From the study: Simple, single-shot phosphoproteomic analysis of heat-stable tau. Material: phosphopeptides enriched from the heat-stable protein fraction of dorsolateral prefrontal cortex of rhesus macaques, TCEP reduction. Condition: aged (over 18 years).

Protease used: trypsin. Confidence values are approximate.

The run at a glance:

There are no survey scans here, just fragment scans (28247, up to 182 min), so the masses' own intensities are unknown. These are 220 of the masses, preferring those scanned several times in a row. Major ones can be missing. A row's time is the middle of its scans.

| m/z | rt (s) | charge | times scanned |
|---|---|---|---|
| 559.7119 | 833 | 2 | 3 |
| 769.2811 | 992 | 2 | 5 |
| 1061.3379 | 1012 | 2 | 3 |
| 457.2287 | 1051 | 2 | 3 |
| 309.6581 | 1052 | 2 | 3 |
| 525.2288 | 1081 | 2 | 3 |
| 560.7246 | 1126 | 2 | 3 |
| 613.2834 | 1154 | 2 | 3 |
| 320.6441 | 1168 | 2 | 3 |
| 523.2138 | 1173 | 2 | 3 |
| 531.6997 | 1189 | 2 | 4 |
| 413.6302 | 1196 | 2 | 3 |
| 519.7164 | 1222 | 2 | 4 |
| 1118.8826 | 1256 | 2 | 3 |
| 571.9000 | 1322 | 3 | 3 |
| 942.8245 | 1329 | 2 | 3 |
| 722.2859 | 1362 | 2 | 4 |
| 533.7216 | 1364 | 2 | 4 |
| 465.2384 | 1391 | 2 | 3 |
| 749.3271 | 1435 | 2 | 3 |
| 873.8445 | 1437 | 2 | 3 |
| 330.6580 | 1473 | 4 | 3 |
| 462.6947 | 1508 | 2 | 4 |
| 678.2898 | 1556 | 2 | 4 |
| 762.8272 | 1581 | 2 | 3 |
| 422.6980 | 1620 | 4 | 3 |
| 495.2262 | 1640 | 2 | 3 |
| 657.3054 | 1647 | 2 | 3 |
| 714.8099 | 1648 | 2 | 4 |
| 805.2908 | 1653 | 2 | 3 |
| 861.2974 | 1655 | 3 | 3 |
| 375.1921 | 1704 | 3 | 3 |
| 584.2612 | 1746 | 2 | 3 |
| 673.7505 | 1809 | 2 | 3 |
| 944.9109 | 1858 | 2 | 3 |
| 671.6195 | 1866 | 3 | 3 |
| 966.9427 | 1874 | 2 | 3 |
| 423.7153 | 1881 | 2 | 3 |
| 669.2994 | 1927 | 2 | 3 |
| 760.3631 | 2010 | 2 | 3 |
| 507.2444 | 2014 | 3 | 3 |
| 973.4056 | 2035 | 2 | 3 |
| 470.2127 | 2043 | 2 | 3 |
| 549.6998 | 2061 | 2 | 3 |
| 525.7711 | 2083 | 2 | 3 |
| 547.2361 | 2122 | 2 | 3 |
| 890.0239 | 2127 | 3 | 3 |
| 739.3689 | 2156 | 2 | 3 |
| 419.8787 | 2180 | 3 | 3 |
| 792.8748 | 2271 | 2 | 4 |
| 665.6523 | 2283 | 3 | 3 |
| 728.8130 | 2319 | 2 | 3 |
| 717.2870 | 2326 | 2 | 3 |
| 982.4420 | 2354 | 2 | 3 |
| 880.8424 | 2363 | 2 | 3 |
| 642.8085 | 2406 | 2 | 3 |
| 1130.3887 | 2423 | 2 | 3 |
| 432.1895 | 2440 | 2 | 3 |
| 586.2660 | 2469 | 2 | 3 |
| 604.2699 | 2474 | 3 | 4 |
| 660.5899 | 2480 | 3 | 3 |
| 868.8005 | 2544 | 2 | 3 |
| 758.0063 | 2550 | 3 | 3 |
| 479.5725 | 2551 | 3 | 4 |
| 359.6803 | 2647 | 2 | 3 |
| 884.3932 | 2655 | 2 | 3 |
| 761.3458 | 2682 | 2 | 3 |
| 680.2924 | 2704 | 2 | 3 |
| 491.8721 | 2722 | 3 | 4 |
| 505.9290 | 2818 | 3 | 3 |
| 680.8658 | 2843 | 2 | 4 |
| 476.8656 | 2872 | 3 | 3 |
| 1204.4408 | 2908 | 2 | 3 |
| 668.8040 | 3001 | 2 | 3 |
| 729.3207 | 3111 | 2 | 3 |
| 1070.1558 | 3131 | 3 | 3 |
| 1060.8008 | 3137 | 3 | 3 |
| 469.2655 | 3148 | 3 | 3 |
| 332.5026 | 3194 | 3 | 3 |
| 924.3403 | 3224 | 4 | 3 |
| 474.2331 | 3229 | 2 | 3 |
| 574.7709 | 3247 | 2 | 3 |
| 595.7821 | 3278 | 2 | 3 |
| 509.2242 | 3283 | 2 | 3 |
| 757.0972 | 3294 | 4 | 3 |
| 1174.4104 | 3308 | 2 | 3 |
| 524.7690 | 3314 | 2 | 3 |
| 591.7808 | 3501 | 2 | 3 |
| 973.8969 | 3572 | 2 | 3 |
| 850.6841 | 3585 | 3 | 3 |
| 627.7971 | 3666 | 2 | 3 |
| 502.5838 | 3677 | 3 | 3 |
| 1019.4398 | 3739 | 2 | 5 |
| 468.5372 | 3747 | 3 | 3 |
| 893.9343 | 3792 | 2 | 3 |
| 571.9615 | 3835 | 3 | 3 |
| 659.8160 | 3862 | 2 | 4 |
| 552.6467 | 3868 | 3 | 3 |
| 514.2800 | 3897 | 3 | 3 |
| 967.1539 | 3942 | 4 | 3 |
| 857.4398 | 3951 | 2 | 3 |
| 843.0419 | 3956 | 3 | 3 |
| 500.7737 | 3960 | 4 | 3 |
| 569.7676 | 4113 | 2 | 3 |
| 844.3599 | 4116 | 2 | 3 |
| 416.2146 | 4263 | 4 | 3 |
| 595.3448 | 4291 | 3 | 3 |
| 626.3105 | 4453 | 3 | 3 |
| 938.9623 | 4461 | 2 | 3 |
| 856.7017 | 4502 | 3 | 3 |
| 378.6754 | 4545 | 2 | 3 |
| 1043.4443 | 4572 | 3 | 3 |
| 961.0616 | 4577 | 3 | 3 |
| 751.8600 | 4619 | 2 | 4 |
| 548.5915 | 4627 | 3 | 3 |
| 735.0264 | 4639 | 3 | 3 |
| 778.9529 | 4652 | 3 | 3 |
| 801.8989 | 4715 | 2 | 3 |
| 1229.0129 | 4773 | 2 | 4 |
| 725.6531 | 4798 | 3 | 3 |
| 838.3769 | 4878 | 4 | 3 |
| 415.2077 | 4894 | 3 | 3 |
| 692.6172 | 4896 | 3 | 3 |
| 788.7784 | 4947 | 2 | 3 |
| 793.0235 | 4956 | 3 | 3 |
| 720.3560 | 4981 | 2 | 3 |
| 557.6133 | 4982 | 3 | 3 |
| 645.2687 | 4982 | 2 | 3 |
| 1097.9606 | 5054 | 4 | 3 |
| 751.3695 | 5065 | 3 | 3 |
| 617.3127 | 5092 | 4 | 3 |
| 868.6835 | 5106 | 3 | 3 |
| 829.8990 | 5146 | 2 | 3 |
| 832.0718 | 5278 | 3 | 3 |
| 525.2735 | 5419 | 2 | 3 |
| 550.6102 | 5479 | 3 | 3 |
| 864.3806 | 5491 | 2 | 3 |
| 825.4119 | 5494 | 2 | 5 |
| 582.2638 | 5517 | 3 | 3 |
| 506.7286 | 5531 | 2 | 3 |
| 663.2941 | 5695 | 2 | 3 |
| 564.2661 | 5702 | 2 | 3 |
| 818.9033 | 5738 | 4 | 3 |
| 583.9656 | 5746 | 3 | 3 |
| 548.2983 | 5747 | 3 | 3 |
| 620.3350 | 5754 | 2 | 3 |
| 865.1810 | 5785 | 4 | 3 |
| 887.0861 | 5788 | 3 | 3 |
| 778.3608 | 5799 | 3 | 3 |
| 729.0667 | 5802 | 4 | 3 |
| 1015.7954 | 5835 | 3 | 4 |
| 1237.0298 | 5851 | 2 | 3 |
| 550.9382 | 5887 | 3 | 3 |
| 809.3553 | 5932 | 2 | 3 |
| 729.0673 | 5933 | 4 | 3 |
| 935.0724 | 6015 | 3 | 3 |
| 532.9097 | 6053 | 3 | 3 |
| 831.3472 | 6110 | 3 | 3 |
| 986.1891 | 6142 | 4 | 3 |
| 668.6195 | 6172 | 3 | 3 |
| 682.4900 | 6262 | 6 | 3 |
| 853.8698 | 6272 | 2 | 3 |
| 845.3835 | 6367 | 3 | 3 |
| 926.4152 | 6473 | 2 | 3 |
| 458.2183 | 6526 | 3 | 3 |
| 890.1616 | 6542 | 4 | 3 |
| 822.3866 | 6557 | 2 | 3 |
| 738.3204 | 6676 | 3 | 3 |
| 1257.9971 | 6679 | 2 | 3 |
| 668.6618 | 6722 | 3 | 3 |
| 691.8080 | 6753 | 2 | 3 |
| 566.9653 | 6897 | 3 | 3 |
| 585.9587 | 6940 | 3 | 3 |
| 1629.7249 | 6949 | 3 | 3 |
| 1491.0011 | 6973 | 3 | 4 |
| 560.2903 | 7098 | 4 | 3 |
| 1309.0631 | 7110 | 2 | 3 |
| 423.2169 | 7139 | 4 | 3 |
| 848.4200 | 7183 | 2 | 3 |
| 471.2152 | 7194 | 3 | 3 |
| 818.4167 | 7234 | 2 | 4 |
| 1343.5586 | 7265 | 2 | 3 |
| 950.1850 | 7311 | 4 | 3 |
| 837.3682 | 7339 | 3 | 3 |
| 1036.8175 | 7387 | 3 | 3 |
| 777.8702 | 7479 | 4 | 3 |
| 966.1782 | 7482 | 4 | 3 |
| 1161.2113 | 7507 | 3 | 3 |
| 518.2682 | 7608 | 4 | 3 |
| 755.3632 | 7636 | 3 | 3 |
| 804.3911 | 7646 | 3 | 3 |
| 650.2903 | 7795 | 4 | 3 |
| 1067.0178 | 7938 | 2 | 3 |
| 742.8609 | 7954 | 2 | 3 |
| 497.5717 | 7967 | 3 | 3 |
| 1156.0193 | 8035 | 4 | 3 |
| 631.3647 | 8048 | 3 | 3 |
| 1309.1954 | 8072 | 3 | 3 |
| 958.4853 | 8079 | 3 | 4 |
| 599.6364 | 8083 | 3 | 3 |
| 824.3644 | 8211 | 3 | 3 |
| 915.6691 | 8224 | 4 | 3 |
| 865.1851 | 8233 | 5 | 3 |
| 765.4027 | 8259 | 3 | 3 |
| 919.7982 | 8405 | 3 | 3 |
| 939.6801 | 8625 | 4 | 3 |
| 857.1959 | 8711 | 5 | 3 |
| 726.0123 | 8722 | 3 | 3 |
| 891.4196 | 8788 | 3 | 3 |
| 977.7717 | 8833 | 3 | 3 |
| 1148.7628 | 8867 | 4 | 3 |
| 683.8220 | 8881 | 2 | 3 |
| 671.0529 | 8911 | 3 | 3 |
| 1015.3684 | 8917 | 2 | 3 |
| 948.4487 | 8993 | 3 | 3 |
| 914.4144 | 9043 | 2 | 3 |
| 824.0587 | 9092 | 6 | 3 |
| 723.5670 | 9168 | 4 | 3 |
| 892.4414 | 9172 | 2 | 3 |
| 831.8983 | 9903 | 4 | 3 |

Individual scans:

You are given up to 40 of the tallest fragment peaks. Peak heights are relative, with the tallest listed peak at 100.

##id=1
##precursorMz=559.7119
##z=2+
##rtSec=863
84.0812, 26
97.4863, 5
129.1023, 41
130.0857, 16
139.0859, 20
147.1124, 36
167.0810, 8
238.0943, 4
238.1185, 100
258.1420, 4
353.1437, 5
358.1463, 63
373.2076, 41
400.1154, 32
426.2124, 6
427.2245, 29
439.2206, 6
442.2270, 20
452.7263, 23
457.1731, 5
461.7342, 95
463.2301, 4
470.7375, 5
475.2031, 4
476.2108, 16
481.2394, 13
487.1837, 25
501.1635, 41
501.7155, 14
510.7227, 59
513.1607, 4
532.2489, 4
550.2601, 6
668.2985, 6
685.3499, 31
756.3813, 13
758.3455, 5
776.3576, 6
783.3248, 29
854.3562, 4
Ion assignments: 147.11 y1 +K, 373.21 y3 +PE, 668.30 y5 +KS(+79.97), 783.32 y6 +D, 854.36 y7 +A, 476.21 y8²⁺ +P, 129.10 y1-H2O, 130.09 y1-NH3, 258.14 y2-H2O, 442.23 y4-H3PO4, 685.35 y6-H3PO4, 756.38 y7-H3PO4, 427.22 y8-H3PO4²⁺, 167.08 b2-H3PO4, 238.12 b3-H3PO4, 353.14 b4-H3PO4, 481.24 b5-H3PO4, 510.72 prec-H3PO4²⁺, 84.08 Imm-K-NH3
Best candidate: S(+79.97)PADKS(+79.97)PEK [0.99]

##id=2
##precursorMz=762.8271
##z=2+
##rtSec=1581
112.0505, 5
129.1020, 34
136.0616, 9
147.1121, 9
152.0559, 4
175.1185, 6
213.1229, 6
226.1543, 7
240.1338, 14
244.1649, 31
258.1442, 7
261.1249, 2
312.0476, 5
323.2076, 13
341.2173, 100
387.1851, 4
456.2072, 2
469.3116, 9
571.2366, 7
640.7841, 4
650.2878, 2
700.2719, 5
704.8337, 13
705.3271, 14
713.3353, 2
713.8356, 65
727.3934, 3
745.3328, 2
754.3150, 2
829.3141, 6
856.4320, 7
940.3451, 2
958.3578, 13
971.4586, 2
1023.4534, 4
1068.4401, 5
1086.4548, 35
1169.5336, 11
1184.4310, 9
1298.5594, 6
Ion assignments: 147.11 y1 +K, 244.16 y2 +P, 341.22 y3 +P, 469.31 y4 +K, 727.39 y6 +EE, 856.43 y7 +E, 971.46 y8 +D, 258.14 b2 +KE, 387.19 b3 +E, 1184.43 b9, 129.10 y1-H2O, 226.15 y2-H2O, 323.21 y3-H2O, 1169.53 y10-H3PO4, 1298.56 y11-H3PO4, 240.13 b2-H2O, 456.21 b4-H3PO4, 571.24 b5-H3PO4, 700.27 b6-H3PO4, 829.31 b7-H3PO4, 958.36 b8-H3PO4, 1086.45 b9-H3PO4, 640.78 b11-H3PO4²⁺, 713.84 prec-H3PO4²⁺, 754.32 prec-NH3²⁺
Best candidate: KEES(+79.97)DEEEKPPK [0.99]

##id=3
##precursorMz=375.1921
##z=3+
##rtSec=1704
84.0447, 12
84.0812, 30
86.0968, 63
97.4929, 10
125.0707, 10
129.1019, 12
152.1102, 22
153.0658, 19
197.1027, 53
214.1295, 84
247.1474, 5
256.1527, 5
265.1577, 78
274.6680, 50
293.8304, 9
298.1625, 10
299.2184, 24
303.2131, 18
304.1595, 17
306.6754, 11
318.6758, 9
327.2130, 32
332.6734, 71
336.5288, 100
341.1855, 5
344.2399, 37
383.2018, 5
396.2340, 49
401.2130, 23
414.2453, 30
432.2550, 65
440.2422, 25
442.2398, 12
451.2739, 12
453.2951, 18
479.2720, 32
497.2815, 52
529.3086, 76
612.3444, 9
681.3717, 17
Ion assignments: 303.21 y2 +RK, 152.11 y2²⁺, 432.26 y3 +E, 529.31 y4 +P, 265.16 y4²⁺, 214.13 b2 +GR, 327.21 b3 +I, 414.25 b4 +S, 129.10 y1-H2O, 256.15 y4-H2O²⁺, 612.34 y5-H3PO4, 306.68 y5-H3PO4²⁺, 197.10 b2-NH3, 396.23 b4-H2O, 497.28 b5-H3PO4, 440.24 b8-H3PO4²⁺, 299.22 a3, 383.20 int. PER, 84.04 Imm-E-H2O, 84.08 Imm-K-NH3, 86.10 Imm-L/I
Best candidate: GRIST(+79.97)PERK [0.98]

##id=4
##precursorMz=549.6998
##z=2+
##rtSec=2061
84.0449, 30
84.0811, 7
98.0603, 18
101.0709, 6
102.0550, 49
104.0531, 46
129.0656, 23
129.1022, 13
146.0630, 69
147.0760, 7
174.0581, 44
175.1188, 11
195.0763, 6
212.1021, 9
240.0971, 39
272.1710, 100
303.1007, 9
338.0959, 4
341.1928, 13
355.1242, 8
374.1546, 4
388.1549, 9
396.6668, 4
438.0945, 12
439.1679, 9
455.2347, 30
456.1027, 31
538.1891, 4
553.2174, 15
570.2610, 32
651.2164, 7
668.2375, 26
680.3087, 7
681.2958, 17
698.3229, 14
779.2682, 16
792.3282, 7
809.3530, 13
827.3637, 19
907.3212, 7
Ion assignments: 175.12 y1 +R, 272.17 y2 +P, 439.17 y3 +S(+79.97), 553.22 y4 +N, 668.24 y5 +D, 174.06 b1 +(+42.01)-M, 303.10 b2 +E, 341.19 y3-H3PO4, 455.23 y4-H3PO4, 570.26 y5-H3PO4, 651.22 y5-NH3, 698.32 y6-H3PO4, 779.27 y6-NH3, 827.36 y7-H3PO4, 907.32 y7-H2O, 146.06 a1, 84.04 Imm-E-H2O, 101.07 Imm-Q, 102.06 Imm-E, 104.05 Imm-M
Best candidate: (+42.01)-MEQDNS(+79.97)PR [0.99]

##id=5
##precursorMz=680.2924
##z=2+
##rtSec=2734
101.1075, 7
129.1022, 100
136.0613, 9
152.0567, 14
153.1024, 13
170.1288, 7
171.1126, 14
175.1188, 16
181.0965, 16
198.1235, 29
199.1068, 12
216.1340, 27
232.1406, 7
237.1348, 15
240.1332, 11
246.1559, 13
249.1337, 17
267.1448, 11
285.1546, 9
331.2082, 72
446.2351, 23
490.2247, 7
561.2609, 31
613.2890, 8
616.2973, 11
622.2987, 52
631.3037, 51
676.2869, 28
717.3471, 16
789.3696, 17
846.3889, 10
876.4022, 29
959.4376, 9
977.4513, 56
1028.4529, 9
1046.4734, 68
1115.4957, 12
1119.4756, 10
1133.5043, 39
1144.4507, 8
Ion assignments: 175.12 y1 +R, 232.14 y2 +G, 331.21 y3 +V, 446.24 y4 +D, 561.26 y5 +D, 676.29 y6 +D, 789.37 y7 +I, 876.40 y8 +S, 977.45 y9 +T, 1144.45 y10 +S(+79.97), 216.13 b2 +KS, 959.44 y9-H2O, 1046.47 y10-H3PO4, 1133.50 y11-H3PO4, 198.12 b2-H2O, 199.11 b2-NH3, 285.15 b3-H3PO4, 101.11 a1, 631.30 prec-H3PO4²⁺
Best candidate: KSS(+79.97)TSIDDDVGR [0.85]; alternatively KSST(+79.97)SIDDDVGR [0.10]
Same sequence; the site is what is uncertain.

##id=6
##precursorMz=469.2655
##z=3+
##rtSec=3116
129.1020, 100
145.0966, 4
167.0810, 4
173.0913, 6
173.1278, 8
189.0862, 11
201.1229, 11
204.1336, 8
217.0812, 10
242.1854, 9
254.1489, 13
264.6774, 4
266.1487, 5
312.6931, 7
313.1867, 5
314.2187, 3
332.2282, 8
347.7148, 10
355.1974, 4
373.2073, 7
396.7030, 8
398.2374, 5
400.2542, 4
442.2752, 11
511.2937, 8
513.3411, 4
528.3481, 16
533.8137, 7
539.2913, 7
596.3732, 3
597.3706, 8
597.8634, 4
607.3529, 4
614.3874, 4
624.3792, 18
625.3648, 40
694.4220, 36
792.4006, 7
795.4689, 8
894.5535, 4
Ion assignments: 204.13 y2 +GK, 332.23 y3 +K, 528.35 y5 +PV, 264.68 y5²⁺, 792.40 y7 +PS(+79.97), 396.70 y7²⁺, 242.19 b2 +LK, 513.34 b5 +ATV, 614.39 b6 +T, 129.10 y1-H2O, 314.22 y3-H2O, 795.47 y8-H3PO4, 398.24 y8-H3PO4²⁺, 533.81 y11-H3PO4²⁺, 597.86 y12-H3PO4²⁺, 596.37 b6-H2O, 373.21 int. ATVT, 400.25 int. KATV
Best candidate: LKATVTPS(+79.97)PVKGK [0.99]

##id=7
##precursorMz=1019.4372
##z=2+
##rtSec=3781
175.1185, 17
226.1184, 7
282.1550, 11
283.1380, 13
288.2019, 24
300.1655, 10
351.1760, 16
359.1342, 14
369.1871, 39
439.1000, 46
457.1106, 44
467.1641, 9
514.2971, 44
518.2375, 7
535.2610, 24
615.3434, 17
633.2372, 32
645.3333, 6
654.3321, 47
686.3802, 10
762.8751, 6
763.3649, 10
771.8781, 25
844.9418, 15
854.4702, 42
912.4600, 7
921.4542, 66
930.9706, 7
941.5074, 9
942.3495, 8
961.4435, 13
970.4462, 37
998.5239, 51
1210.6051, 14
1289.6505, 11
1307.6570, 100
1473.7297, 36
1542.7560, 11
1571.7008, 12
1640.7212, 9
Ion assignments: 175.12 y1 +R, 288.20 y2 +I, 514.30 y4 +PE, 615.34 y5 +T, 686.38 y6 +A, 854.47 y8 +PA, 941.51 y9 +S, 998.52 y10 +G, 1210.61 y12 +PD, 1307.66 y13 +P, 654.33 y13²⁺, 1571.70 y15 +PS(+79.97), 300.17 b3 +GNK, 467.16 b4 +S(+79.97), 1289.65 y13-H2O, 1473.73 y15-H3PO4, 1640.72 y16-H3PO4, 282.16 b3-H2O, 283.14 b3-NH3, 369.19 b4-H3PO4, 633.24 b6-H3PO4, 970.45 prec-H3PO4²⁺
Best candidate: GNKS(+79.97)PS(+79.97)PPDGSPAATPEIR [0.99]

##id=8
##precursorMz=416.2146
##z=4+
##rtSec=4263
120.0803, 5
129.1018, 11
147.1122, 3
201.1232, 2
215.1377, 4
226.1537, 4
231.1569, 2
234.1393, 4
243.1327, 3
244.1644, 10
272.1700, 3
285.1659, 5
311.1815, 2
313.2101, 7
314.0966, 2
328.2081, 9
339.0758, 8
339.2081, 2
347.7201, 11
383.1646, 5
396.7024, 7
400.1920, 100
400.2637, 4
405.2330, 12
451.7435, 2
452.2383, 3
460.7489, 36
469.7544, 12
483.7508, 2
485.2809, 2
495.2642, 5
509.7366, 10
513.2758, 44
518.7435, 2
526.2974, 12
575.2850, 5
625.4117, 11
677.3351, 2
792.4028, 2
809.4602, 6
Ion assignments: 147.11 y1 +K, 244.16 y2 +P, 400.26 y3 +R, 625.41 y5 +PK, 313.21 y5²⁺, 792.40 y6 +S(+79.97), 518.74 y8²⁺ +ED, 575.29 y9²⁺ +L, 285.17 b3 +RAG, 400.19 b4 +D, 513.28 b5 +L, 129.10 y1-H2O, 226.15 y2-H2O, 347.72 y6-H3PO4²⁺, 809.46 y7-H3PO4, 405.23 y7-H3PO4²⁺, 469.75 y8-H3PO4²⁺, 509.74 y8-H2O²⁺, 526.30 y9-H3PO4²⁺, 383.16 b4-NH3, 495.26 b5-H2O, 485.28 a5, 215.14 int. LE-CO, 243.13 int. LE
Best candidate: RAGDLLEDS(+79.97)PKRPK [0.99]

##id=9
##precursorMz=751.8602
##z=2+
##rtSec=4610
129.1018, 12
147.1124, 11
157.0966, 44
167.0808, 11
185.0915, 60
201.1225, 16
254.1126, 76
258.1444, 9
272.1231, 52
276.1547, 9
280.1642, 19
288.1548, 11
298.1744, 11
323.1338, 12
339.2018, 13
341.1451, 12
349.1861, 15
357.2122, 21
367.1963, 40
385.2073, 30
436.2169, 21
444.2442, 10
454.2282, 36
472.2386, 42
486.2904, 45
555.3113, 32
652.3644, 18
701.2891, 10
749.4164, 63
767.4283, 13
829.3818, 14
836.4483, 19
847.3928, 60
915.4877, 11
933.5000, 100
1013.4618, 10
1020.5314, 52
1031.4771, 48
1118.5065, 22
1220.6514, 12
Ion assignments: 147.11 y1 +K, 276.15 y2 +E, 486.29 y4 +PI, 847.39 y7 +PPS(+79.97), 1031.48 y9 +PS, 1118.51 y10 +S, 185.09 b2 +SP, 272.12 b3 +S, 385.21 b4 +L, 472.24 b5 +S, 129.10 y1-H2O, 258.14 y2-H2O, 555.31 y5-H3PO4, 652.36 y6-H3PO4, 749.42 y7-H3PO4, 829.38 y7-H2O, 836.45 y8-H3PO4, 933.50 y9-H3PO4, 1013.46 y9-H2O, 1020.53 y10-H3PO4, 1220.65 y12-H3PO4, 167.08 b2-H2O, 254.11 b3-H2O, 367.20 b4-H2O, 454.23 b5-H2O, 157.10 a2, 357.21 a4, 444.24 a5, 201.12 int. SL, 280.16 int. PSL-H2O, 288.15 int. SLS, 298.17 int. PSL, 701.29 int. PPS(+79.97)PIE
Best candidate: SPSLSPSPPS(+79.97)PIEK [0.50]; alternatively SPSLSPSPPS(+79.97)PLEK [0.50]
These differ only by I and L, which have the same mass.

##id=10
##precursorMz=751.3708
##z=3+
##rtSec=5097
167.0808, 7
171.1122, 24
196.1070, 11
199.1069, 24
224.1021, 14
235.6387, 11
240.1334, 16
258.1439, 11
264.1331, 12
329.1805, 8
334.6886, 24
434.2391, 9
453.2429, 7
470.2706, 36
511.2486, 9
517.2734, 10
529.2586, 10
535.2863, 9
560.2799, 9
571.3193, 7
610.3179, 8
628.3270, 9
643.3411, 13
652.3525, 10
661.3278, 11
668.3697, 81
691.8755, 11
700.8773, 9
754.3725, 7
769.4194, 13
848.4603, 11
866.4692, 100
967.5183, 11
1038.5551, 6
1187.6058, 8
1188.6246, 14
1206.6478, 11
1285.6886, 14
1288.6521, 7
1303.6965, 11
Ion assignments: 470.27 y4, 235.64 y4²⁺, 571.32 y5 +T, 668.37 y6 +P, 334.69 y6²⁺, 769.42 y7 +T, 866.47 y8 +P, 967.52 y9 +T, 1038.56 y10 +A, 1206.65 y12 +PA, 1303.70 y13 +P, 652.35 y13²⁺, 700.88 y14²⁺ +P, 258.14 b3 +GSL, 329.18 b4 +A, 529.26 b6 +EA, 628.33 b7 +V, 453.24 y4-NH3, 848.46 y8-H2O, 1188.62 y12-H2O, 1285.69 y13-H2O, 643.34 y13-H2O²⁺, 691.88 y14-H2O²⁺, 240.13 b3-H2O, 511.25 b6-H2O, 610.32 b7-H2O, 754.37 b9-H3PO4, 1187.61 b14-H3PO4, 1288.65 b15-H3PO4, 171.11 int. AV, 199.11 int. TP, 434.24 int. PPPAA, 535.29 int. PPPAAT
Best candidate: GSLAEAVGS(+79.97)PPPAATPTPTPPTR [0.99]

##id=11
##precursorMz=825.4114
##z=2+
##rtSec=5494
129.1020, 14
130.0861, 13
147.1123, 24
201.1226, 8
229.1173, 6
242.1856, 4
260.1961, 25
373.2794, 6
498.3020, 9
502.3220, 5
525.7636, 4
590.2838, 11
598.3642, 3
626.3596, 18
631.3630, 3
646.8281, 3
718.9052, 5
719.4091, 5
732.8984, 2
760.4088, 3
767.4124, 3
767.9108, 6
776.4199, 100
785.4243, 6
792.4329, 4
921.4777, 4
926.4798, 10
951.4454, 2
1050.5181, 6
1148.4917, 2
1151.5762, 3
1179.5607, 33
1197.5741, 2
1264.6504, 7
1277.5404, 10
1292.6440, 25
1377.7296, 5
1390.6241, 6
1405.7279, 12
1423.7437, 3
Ion assignments: 147.11 y1 +K, 260.20 y2 +I, 373.28 y3 +I, 502.32 y4 +E, 631.36 y5 +E, 760.41 y6 +E, 229.12 b2 +DI, 498.30 b4 +IR, 626.36 b5 +Q, 1148.49 b9, 1277.54 b10 +E, 1390.62 b11 +I, 129.10 y1-H2O, 130.09 y1-NH3, 242.19 y2-H2O, 926.48 y8-H3PO4, 718.91 y12-H3PO4²⁺, 792.43 b7-H3PO4, 921.48 b8-H3PO4, 1050.52 b9-H3PO4, 525.76 b9-H3PO4²⁺, 1179.56 b10-H3PO4, 590.28 b10-H3PO4²⁺, 1292.64 b11-H3PO4, 646.83 b11-H3PO4²⁺, 1405.73 b12-H3PO4, 201.12 a2, 598.36 a5, 776.42 prec-H3PO4²⁺, 719.41 y12-H3PO4²⁺ 13C
Best candidate: DIIRQPS(+79.97)EEEIIK [0.99]

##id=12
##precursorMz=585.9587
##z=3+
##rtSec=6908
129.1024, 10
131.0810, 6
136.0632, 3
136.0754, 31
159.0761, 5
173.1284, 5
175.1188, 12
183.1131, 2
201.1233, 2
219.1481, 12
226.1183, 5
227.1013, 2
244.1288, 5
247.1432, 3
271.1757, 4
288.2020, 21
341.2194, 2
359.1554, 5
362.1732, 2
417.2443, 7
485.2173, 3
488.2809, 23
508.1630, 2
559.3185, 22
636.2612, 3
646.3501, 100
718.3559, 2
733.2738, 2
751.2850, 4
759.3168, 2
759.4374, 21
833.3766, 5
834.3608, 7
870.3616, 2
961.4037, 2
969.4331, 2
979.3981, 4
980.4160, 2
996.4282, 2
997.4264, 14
Ion assignments: 175.12 y1 +R, 288.20 y2 +L, 417.24 y3 +E, 488.28 y4 +A, 559.32 y5 +A, 646.35 y6 +S, 759.44 y7 +I, 247.14 b2 +VF, 362.17 b3 +D, 834.36 b8, 997.43 b9 +Y, 271.18 y2-NH3, 219.15 a2, 969.43 a9, 131.08 int. SA-CO, 159.08 int. SA, 173.13 int. IS-CO, 183.11 int. IS-H2O, 201.12 int. IS, 244.13 int. DK, 359.16 int. DKD, 136.08 Imm-Y
Best candidate: VFDKDGN(+0.98)GYISAAELR [0.70]; alternatively VFDKDGNGYISAAELR picked at isotope +1 [0.10]; alternatively other [0.20]
Either deamidation, or the instrument picked a heavier isotope.

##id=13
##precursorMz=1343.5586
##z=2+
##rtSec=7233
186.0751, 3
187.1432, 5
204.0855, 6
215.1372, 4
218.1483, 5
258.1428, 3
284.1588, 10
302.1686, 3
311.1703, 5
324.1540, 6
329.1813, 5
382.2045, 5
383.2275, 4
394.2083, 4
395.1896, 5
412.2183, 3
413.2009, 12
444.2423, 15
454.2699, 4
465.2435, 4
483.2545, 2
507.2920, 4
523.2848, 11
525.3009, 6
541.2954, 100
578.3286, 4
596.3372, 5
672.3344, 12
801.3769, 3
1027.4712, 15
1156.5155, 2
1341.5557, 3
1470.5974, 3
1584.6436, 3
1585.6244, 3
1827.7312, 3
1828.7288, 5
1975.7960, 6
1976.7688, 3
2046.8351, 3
Ion assignments: 218.15 y2 +AK, 444.24 y4 +PE, 541.30 y5 +P, 672.33 y6 +M, 801.38 y7 +E, 1027.47 y9 +PE, 1156.52 y10 +E, 215.14 b2 +TL, 302.17 b3 +S, 329.18 y3-H2O, 523.28 y5-H2O, 284.16 b3-H2O, 383.23 b4-H2O, 525.30 b6-H2O, 596.34 b7-H2O, 187.14 a2, 258.14 int. SVA, 324.15 int. PPE, 395.19 int. PPEA
Best candidate: TLSVAAAFNEDEDS(+79.97)EPEEMPPEAK [0.85]; alternatively TLS(+79.97)VAAAFNEDEDSEPEEMPPEAK [0.05]
Same sequence; the site is what is uncertain.

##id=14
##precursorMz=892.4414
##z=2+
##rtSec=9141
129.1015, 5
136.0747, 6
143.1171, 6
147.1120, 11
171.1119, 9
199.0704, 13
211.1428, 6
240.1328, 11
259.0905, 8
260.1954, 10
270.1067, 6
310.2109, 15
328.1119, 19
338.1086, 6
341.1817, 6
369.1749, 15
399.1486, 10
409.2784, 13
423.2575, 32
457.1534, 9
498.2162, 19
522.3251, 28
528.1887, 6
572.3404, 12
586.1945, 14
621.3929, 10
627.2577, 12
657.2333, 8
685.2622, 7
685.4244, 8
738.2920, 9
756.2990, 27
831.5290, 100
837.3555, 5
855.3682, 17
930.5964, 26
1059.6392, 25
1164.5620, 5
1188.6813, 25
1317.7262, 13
Ion assignments: 147.11 y1 +K, 260.20 y2 +L, 423.26 y3 +Y, 522.33 y4 +V, 621.39 y5 +V, 831.53 y7 +PL, 930.60 y8 +V, 1059.64 y9 +E, 1188.68 y10 +E, 1317.73 y11 +E, 171.11 b2 +VA, 338.11 b3 +S(+79.97), 129.10 y1-H2O, 240.13 b3-H3PO4, 369.17 b4-H3PO4, 498.22 b5-H3PO4, 627.26 b6-H3PO4, 756.30 b7-H3PO4, 855.37 b8-H3PO4, 1164.56 b11-H3PO4, 143.12 a2, 211.14 int. PL, 259.09 int. EE, 310.21 int. VPL, 409.28 int. VPLV, 572.34 int. PLVVY, 685.42 int. PLVVYL, 136.07 Imm-Y
Best candidate: VAS(+79.97)EEEEVPLVVYLK [0.99]

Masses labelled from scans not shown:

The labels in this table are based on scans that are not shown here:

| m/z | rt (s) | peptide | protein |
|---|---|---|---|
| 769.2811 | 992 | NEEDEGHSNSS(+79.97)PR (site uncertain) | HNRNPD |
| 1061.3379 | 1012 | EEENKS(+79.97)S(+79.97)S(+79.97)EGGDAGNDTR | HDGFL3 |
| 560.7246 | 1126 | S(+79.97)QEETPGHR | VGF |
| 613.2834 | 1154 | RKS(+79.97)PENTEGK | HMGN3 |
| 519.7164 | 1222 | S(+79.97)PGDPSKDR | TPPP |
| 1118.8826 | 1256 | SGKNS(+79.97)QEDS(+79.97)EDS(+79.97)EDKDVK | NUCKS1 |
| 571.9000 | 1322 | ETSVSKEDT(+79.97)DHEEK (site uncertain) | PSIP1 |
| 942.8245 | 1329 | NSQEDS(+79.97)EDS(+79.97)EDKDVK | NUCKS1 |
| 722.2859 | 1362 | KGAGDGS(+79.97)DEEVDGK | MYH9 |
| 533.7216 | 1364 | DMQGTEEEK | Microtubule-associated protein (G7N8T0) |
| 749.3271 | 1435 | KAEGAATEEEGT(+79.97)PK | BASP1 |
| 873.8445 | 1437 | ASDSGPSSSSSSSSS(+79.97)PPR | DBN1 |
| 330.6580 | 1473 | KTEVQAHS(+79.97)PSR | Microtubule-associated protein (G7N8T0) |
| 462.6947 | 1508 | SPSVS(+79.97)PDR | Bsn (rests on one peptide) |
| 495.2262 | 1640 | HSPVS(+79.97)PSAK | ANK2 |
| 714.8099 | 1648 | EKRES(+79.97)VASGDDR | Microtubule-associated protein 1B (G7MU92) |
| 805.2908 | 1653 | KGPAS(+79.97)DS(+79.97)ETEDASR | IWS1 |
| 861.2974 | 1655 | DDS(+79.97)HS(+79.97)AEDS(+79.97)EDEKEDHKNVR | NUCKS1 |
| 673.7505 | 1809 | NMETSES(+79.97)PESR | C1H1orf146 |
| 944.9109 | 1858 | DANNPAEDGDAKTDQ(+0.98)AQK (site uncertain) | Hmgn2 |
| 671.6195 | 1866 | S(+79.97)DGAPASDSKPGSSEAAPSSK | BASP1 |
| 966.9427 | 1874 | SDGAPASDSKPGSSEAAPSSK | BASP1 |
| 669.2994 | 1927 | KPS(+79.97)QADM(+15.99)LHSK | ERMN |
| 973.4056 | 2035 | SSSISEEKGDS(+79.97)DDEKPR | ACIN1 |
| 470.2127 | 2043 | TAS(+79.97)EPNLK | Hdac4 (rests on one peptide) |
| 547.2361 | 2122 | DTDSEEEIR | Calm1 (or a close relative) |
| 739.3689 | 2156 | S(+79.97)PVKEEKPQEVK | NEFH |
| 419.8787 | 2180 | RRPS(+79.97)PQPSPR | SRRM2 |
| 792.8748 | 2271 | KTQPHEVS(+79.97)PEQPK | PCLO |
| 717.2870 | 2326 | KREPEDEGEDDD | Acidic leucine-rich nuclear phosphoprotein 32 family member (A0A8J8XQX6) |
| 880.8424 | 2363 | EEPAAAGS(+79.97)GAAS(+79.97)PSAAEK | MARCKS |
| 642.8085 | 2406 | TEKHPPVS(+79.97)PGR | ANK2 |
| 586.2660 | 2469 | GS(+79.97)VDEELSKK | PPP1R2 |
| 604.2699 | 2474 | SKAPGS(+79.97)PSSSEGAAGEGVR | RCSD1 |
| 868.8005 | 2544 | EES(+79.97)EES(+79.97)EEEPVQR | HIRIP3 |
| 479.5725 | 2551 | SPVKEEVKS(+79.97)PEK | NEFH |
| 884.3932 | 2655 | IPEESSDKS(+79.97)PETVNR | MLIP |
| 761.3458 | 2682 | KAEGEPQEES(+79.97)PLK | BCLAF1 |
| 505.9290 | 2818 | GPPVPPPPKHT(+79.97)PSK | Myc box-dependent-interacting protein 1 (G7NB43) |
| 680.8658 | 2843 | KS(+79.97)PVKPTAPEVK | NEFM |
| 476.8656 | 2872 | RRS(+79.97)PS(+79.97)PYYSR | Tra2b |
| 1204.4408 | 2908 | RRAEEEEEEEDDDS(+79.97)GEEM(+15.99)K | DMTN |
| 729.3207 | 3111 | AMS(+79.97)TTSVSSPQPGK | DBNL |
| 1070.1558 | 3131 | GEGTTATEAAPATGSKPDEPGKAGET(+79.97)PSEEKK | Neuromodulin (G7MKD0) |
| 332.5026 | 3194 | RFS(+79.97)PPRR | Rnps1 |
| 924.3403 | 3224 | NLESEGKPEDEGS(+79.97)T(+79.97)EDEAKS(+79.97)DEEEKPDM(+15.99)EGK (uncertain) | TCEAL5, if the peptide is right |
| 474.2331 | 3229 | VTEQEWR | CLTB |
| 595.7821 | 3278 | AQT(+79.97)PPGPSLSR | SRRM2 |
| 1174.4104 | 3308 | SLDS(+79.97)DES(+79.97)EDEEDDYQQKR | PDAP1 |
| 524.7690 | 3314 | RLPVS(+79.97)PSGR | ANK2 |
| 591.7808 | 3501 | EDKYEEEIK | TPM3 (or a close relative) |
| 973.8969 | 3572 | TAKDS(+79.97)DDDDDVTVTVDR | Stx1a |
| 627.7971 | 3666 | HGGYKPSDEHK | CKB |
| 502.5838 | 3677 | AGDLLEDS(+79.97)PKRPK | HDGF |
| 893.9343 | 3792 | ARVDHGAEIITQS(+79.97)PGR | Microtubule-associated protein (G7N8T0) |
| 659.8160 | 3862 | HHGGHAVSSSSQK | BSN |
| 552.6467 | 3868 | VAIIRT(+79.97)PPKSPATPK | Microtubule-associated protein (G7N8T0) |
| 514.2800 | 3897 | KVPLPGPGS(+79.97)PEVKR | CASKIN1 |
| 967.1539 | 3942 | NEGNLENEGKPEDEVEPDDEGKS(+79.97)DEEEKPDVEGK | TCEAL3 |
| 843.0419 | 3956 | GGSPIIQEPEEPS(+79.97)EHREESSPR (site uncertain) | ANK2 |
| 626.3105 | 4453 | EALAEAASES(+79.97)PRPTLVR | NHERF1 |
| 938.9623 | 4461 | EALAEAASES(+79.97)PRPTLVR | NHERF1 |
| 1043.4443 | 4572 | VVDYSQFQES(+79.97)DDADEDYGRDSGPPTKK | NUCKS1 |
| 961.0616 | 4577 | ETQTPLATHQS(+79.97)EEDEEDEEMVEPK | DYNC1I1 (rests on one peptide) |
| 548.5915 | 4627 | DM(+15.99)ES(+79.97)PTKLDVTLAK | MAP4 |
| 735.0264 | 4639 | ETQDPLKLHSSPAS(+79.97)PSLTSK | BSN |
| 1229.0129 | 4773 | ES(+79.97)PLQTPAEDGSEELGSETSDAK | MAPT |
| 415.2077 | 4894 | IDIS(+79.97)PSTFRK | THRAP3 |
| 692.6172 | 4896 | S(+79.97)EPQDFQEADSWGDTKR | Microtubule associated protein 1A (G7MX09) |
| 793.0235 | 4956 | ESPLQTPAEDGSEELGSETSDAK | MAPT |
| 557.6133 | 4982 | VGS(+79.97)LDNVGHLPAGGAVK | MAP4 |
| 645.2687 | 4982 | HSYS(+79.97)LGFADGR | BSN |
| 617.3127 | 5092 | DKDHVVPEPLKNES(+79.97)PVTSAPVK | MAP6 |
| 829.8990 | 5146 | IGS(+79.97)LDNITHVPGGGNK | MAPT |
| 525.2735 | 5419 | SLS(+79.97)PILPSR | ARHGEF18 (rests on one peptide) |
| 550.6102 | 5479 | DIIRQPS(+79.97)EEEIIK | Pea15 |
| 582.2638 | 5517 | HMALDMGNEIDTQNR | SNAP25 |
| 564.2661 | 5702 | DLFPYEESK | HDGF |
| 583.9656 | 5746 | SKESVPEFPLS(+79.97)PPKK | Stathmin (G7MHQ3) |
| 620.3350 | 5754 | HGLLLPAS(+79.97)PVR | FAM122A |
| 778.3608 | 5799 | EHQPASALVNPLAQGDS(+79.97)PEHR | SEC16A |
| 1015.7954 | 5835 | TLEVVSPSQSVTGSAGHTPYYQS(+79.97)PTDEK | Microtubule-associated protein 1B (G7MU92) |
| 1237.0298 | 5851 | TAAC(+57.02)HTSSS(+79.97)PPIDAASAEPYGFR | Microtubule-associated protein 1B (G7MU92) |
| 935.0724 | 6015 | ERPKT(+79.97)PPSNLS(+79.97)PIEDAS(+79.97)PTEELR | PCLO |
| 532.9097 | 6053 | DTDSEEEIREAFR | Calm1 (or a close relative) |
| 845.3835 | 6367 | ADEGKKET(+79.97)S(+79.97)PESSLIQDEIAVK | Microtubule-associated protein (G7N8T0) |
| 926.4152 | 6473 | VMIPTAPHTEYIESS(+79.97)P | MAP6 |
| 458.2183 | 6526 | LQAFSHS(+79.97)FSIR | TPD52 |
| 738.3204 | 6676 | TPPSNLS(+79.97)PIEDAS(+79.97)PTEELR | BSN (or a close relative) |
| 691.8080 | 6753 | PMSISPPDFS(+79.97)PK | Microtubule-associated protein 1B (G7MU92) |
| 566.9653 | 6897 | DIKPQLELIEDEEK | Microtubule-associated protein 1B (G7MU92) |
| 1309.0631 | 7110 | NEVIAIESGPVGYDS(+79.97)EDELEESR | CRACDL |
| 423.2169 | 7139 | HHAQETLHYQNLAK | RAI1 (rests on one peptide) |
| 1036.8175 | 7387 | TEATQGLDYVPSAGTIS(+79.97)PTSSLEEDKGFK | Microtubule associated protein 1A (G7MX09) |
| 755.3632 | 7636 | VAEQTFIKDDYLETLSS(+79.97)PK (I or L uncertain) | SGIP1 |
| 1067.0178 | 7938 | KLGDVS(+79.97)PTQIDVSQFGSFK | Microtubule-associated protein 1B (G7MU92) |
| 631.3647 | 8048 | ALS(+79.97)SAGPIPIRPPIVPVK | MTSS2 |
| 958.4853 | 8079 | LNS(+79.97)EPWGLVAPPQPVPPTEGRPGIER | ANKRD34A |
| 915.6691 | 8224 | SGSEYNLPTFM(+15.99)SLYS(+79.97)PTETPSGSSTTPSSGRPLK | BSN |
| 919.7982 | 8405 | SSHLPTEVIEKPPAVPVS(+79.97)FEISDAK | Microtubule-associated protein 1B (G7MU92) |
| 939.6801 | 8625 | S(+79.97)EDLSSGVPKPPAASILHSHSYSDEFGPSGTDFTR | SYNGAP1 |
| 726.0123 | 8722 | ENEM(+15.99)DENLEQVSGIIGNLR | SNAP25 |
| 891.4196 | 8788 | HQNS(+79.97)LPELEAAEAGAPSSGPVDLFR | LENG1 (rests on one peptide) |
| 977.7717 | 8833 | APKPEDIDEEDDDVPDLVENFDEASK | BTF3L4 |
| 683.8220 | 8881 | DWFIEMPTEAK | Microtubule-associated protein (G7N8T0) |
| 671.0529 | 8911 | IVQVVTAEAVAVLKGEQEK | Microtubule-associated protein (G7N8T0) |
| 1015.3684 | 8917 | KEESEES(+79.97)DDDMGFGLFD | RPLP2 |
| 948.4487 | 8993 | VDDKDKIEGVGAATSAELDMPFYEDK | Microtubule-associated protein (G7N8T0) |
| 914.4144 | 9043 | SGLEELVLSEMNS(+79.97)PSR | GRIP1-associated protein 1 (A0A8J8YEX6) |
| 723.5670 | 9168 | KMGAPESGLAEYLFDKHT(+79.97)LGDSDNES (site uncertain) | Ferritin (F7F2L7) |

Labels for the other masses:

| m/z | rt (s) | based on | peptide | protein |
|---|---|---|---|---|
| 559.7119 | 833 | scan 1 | S(+79.97)PADKS(+79.97)PEK | NEFH |
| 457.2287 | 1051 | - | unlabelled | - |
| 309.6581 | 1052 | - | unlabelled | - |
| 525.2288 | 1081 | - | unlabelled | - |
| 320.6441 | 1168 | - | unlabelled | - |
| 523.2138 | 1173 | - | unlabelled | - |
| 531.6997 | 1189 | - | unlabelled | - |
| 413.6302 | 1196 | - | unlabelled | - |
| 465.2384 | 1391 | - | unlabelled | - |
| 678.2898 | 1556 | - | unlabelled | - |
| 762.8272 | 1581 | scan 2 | KEES(+79.97)DEEEKPPK | Tankyrase 1-binding protein C-terminal domain-containing protein (G7N3G3) |
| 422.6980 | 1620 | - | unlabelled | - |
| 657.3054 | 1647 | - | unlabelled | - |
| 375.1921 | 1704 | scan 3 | GRIST(+79.97)PERK | Microtubule-associated protein (G7N8T0) |
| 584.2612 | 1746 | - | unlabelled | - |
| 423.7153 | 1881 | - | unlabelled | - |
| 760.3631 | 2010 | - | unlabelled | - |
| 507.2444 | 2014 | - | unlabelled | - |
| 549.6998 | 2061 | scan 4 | (+42.01)-MEQDNS(+79.97)PR | Protein phosphatase 1 regulatory subunit 1A (A0A8J8XGA7) |
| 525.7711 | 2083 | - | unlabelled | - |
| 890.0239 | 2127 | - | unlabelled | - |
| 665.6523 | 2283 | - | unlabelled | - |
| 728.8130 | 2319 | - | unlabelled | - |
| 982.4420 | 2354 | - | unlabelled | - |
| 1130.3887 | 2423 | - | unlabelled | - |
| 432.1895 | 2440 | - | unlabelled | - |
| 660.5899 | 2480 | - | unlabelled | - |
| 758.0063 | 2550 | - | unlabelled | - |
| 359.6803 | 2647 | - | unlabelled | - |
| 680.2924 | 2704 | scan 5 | KSS(+79.97)TSIDDDVGR (site uncertain) | PCLO |
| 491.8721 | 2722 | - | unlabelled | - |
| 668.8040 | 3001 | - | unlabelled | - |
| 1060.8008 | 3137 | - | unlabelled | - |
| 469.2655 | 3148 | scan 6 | LKATVTPS(+79.97)PVKGK | NUCKS1 |
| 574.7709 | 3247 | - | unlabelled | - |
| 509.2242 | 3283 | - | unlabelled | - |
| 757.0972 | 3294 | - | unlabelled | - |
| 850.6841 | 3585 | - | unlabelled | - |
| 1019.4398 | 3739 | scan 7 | GNKS(+79.97)PS(+79.97)PPDGSPAATPEIR | Myc box-dependent-interacting protein 1 (G7NB43) |
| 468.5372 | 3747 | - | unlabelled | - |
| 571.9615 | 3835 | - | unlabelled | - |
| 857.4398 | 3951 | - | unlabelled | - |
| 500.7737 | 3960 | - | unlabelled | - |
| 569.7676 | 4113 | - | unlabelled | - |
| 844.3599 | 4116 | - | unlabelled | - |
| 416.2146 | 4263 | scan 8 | RAGDLLEDS(+79.97)PKRPK | HDGF |
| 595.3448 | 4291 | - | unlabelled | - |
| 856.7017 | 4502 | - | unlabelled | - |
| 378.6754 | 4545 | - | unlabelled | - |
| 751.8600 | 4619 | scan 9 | SPSLSPSPPS(+79.97)PIEK (I or L uncertain) | Microtubule-associated protein 1B (G7MU92) |
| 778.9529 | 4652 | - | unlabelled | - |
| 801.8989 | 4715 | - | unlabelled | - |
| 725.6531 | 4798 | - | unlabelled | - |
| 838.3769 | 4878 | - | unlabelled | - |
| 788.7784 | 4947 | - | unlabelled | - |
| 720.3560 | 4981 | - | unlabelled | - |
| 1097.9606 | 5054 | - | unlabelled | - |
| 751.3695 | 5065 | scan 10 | GSLAEAVGS(+79.97)PPPAATPTPTPPTR | EPN1 |
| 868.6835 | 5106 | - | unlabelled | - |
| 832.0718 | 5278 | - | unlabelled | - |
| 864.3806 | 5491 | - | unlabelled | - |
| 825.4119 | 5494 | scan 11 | DIIRQPS(+79.97)EEEIIK | Pea15 |
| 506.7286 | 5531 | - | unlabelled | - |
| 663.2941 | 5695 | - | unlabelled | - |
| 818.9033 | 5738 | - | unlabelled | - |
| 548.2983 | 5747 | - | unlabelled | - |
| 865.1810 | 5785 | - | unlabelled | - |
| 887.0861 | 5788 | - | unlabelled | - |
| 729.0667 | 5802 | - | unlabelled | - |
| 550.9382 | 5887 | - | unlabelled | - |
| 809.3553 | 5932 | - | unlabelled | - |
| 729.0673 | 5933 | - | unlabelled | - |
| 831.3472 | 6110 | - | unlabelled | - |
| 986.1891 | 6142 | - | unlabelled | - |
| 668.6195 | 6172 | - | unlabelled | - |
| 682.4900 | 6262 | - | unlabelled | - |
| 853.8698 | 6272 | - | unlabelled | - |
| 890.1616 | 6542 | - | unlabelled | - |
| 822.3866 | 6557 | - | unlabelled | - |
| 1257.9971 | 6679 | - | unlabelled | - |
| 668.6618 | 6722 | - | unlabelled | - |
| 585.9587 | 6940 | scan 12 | VFDKDGN(+0.98)GYISAAELR (uncertain) | Calm1, if the peptide is right |
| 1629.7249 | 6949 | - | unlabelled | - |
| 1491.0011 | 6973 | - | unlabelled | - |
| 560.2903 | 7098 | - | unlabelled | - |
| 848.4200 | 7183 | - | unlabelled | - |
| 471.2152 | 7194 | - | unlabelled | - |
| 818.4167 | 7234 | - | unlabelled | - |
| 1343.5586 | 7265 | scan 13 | TLSVAAAFNEDEDS(+79.97)EPEEMPPEAK (site uncertain) | PCNP |
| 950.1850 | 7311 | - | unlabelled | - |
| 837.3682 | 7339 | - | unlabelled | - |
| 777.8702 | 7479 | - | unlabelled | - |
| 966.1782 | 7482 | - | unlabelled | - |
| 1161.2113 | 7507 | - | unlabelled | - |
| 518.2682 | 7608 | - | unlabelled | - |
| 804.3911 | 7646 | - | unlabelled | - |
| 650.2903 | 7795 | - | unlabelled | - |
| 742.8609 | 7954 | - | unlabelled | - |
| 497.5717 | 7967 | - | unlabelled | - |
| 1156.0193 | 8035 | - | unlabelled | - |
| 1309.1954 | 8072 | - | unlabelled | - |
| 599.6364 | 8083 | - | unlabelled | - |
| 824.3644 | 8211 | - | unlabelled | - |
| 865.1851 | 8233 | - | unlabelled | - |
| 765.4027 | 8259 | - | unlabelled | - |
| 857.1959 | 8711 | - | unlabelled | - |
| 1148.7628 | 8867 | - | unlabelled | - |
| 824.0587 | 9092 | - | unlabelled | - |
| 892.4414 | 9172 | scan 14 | VAS(+79.97)EEEEVPLVVYLK | Synaptopodin (G7MVM7) |
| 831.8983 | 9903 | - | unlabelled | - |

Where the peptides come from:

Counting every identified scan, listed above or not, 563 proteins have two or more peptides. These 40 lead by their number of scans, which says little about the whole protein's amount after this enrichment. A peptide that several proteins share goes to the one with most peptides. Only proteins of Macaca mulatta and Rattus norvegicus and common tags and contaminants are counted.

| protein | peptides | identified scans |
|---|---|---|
| Microtubule-associated protein (EGK_04746, G7N8T0) | 118 | 1316 |
| Microtubule-associated protein 1B (EGK_16567, G7MU92) | 101 | 929 |
| Microtubule-associated protein tau (MAPT, P57786) | 45 | 668 |
| Microtubule associated protein 1A (EGK_17426, G7MX09) | 74 | 590 |
| Bassoon presynaptic cytomatrix protein (BSN, F7G7A7) | 72 | 481 |
| ATPase inhibitor, mitochondrial (ATP5IF1, F6ZXX7) | 4 | 460 |
| Stathmin (EGK_00403, G7MHQ3) | 27 | 372 |
| Ankyrin 2 (ANK2, F7H4E8) | 82 | 369 |
| Nuclear casein kinase and cyclin dependent kinase substrate 1 (NUCKS1, A0A5F7ZFR6) | 25 | 331 |
| Neurofilament medium polypeptide (NEFM, F6XT64) | 35 | 277 |
| Neuromodulin (EGK_11312, G7MKD0) | 33 | 270 |
| Neurofilament heavy polypeptide (NEFH, A0A5F7ZGF5) | 50 | 209 |
| Dematin (DMTN, I0FPW9) | 20 | 181 |
| Calmodulin-1 (Calm1, P0DP29, Rattus norvegicus) | 20 | 135 |
| Protein piccolo (PCLO, F7HKA9) | 36 | 134 |
| Serine/arginine repetitive matrix 2 (SRRM2, A0A1D5RIX1) | 49 | 131 |
| SH3-containing GRB2-like protein 3-interacting protein 1 (SGIP1, F7HM60) | 24 | 130 |
| A kinase-anchoring proteins AKAP-5 and AKAP-12 calmodulin (CaM)-binding domain-containing protein (EGK_15252, G7MQ44) | 34 | 125 |
| Tubulin polymerization-promoting protein (TPPP, F6YD17) | 15 | 103 |
| Elongation factor 1-beta (EEF1B2, I0FGN5) | 8 | 101 |
| Secretogranin-1 (CHGB, A0A5F8A667) | 23 | 100 |
| Protein kinase C and casein kinase substrate in neurons protein 1 (PACSIN1, G7MRS0) | 13 | 98 |
| Synaptopodin (EGK_17028, G7MVM7) | 14 | 96 |
| Hyaluronan/mRNA-binding protein domain-containing protein (EGK_00864, G7MHJ1) | 7 | 94 |
| Reticulon (RTN4, F6UZQ6) | 17 | 90 |
| Paralemmin-1 (PALM, A0A1D5QN16) | 13 | 90 |
| Adducin 2 (ADD2, F7CGX1) | 24 | 85 |
| Myristoylated alanine-rich C-kinase substrate (MARCKS, A0A1D5Q102) | 15 | 85 |
| Src substrate cortactin (CTTN, A0A1D5RDP4) | 10 | 85 |
| Microtubule associated protein 6 (MAP6, A0A5F8AFI8) | 20 | 84 |
| Transcription elongation factor A like 5 (TCEAL5, F6XD25) | 7 | 84 |
| Microtubule-associated protein (MAP4, F7BEU8) | 21 | 81 |
| CRACD like (CRACDL, A0A1D5Q703) | 18 | 79 |
| Syntaxin-1B (Stx1b, P61265, Rattus norvegicus) | 3 | 78 |
| Transcription elongation factor A like 6 (TCEAL6, F6V1R2) | 9 | 75 |
| Eukaryotic translation initiation factor 4B (EIF4B, I0FPS4) | 16 | 73 |
| Brain abundant membrane attached signal protein 1 (BASP1, H9ERL9) | 15 | 73 |
| Astrocytic phosphoprotein PEA-15 (Pea15, Q5U318, Rattus norvegicus) | 9 | 73 |
| Erythrocyte membrane protein band 4.1 like 1 (EPB41L1, F6UAX5) | 19 | 69 |
| Synapsin-1 (SYN1, H9EU66) | 11 | 69 |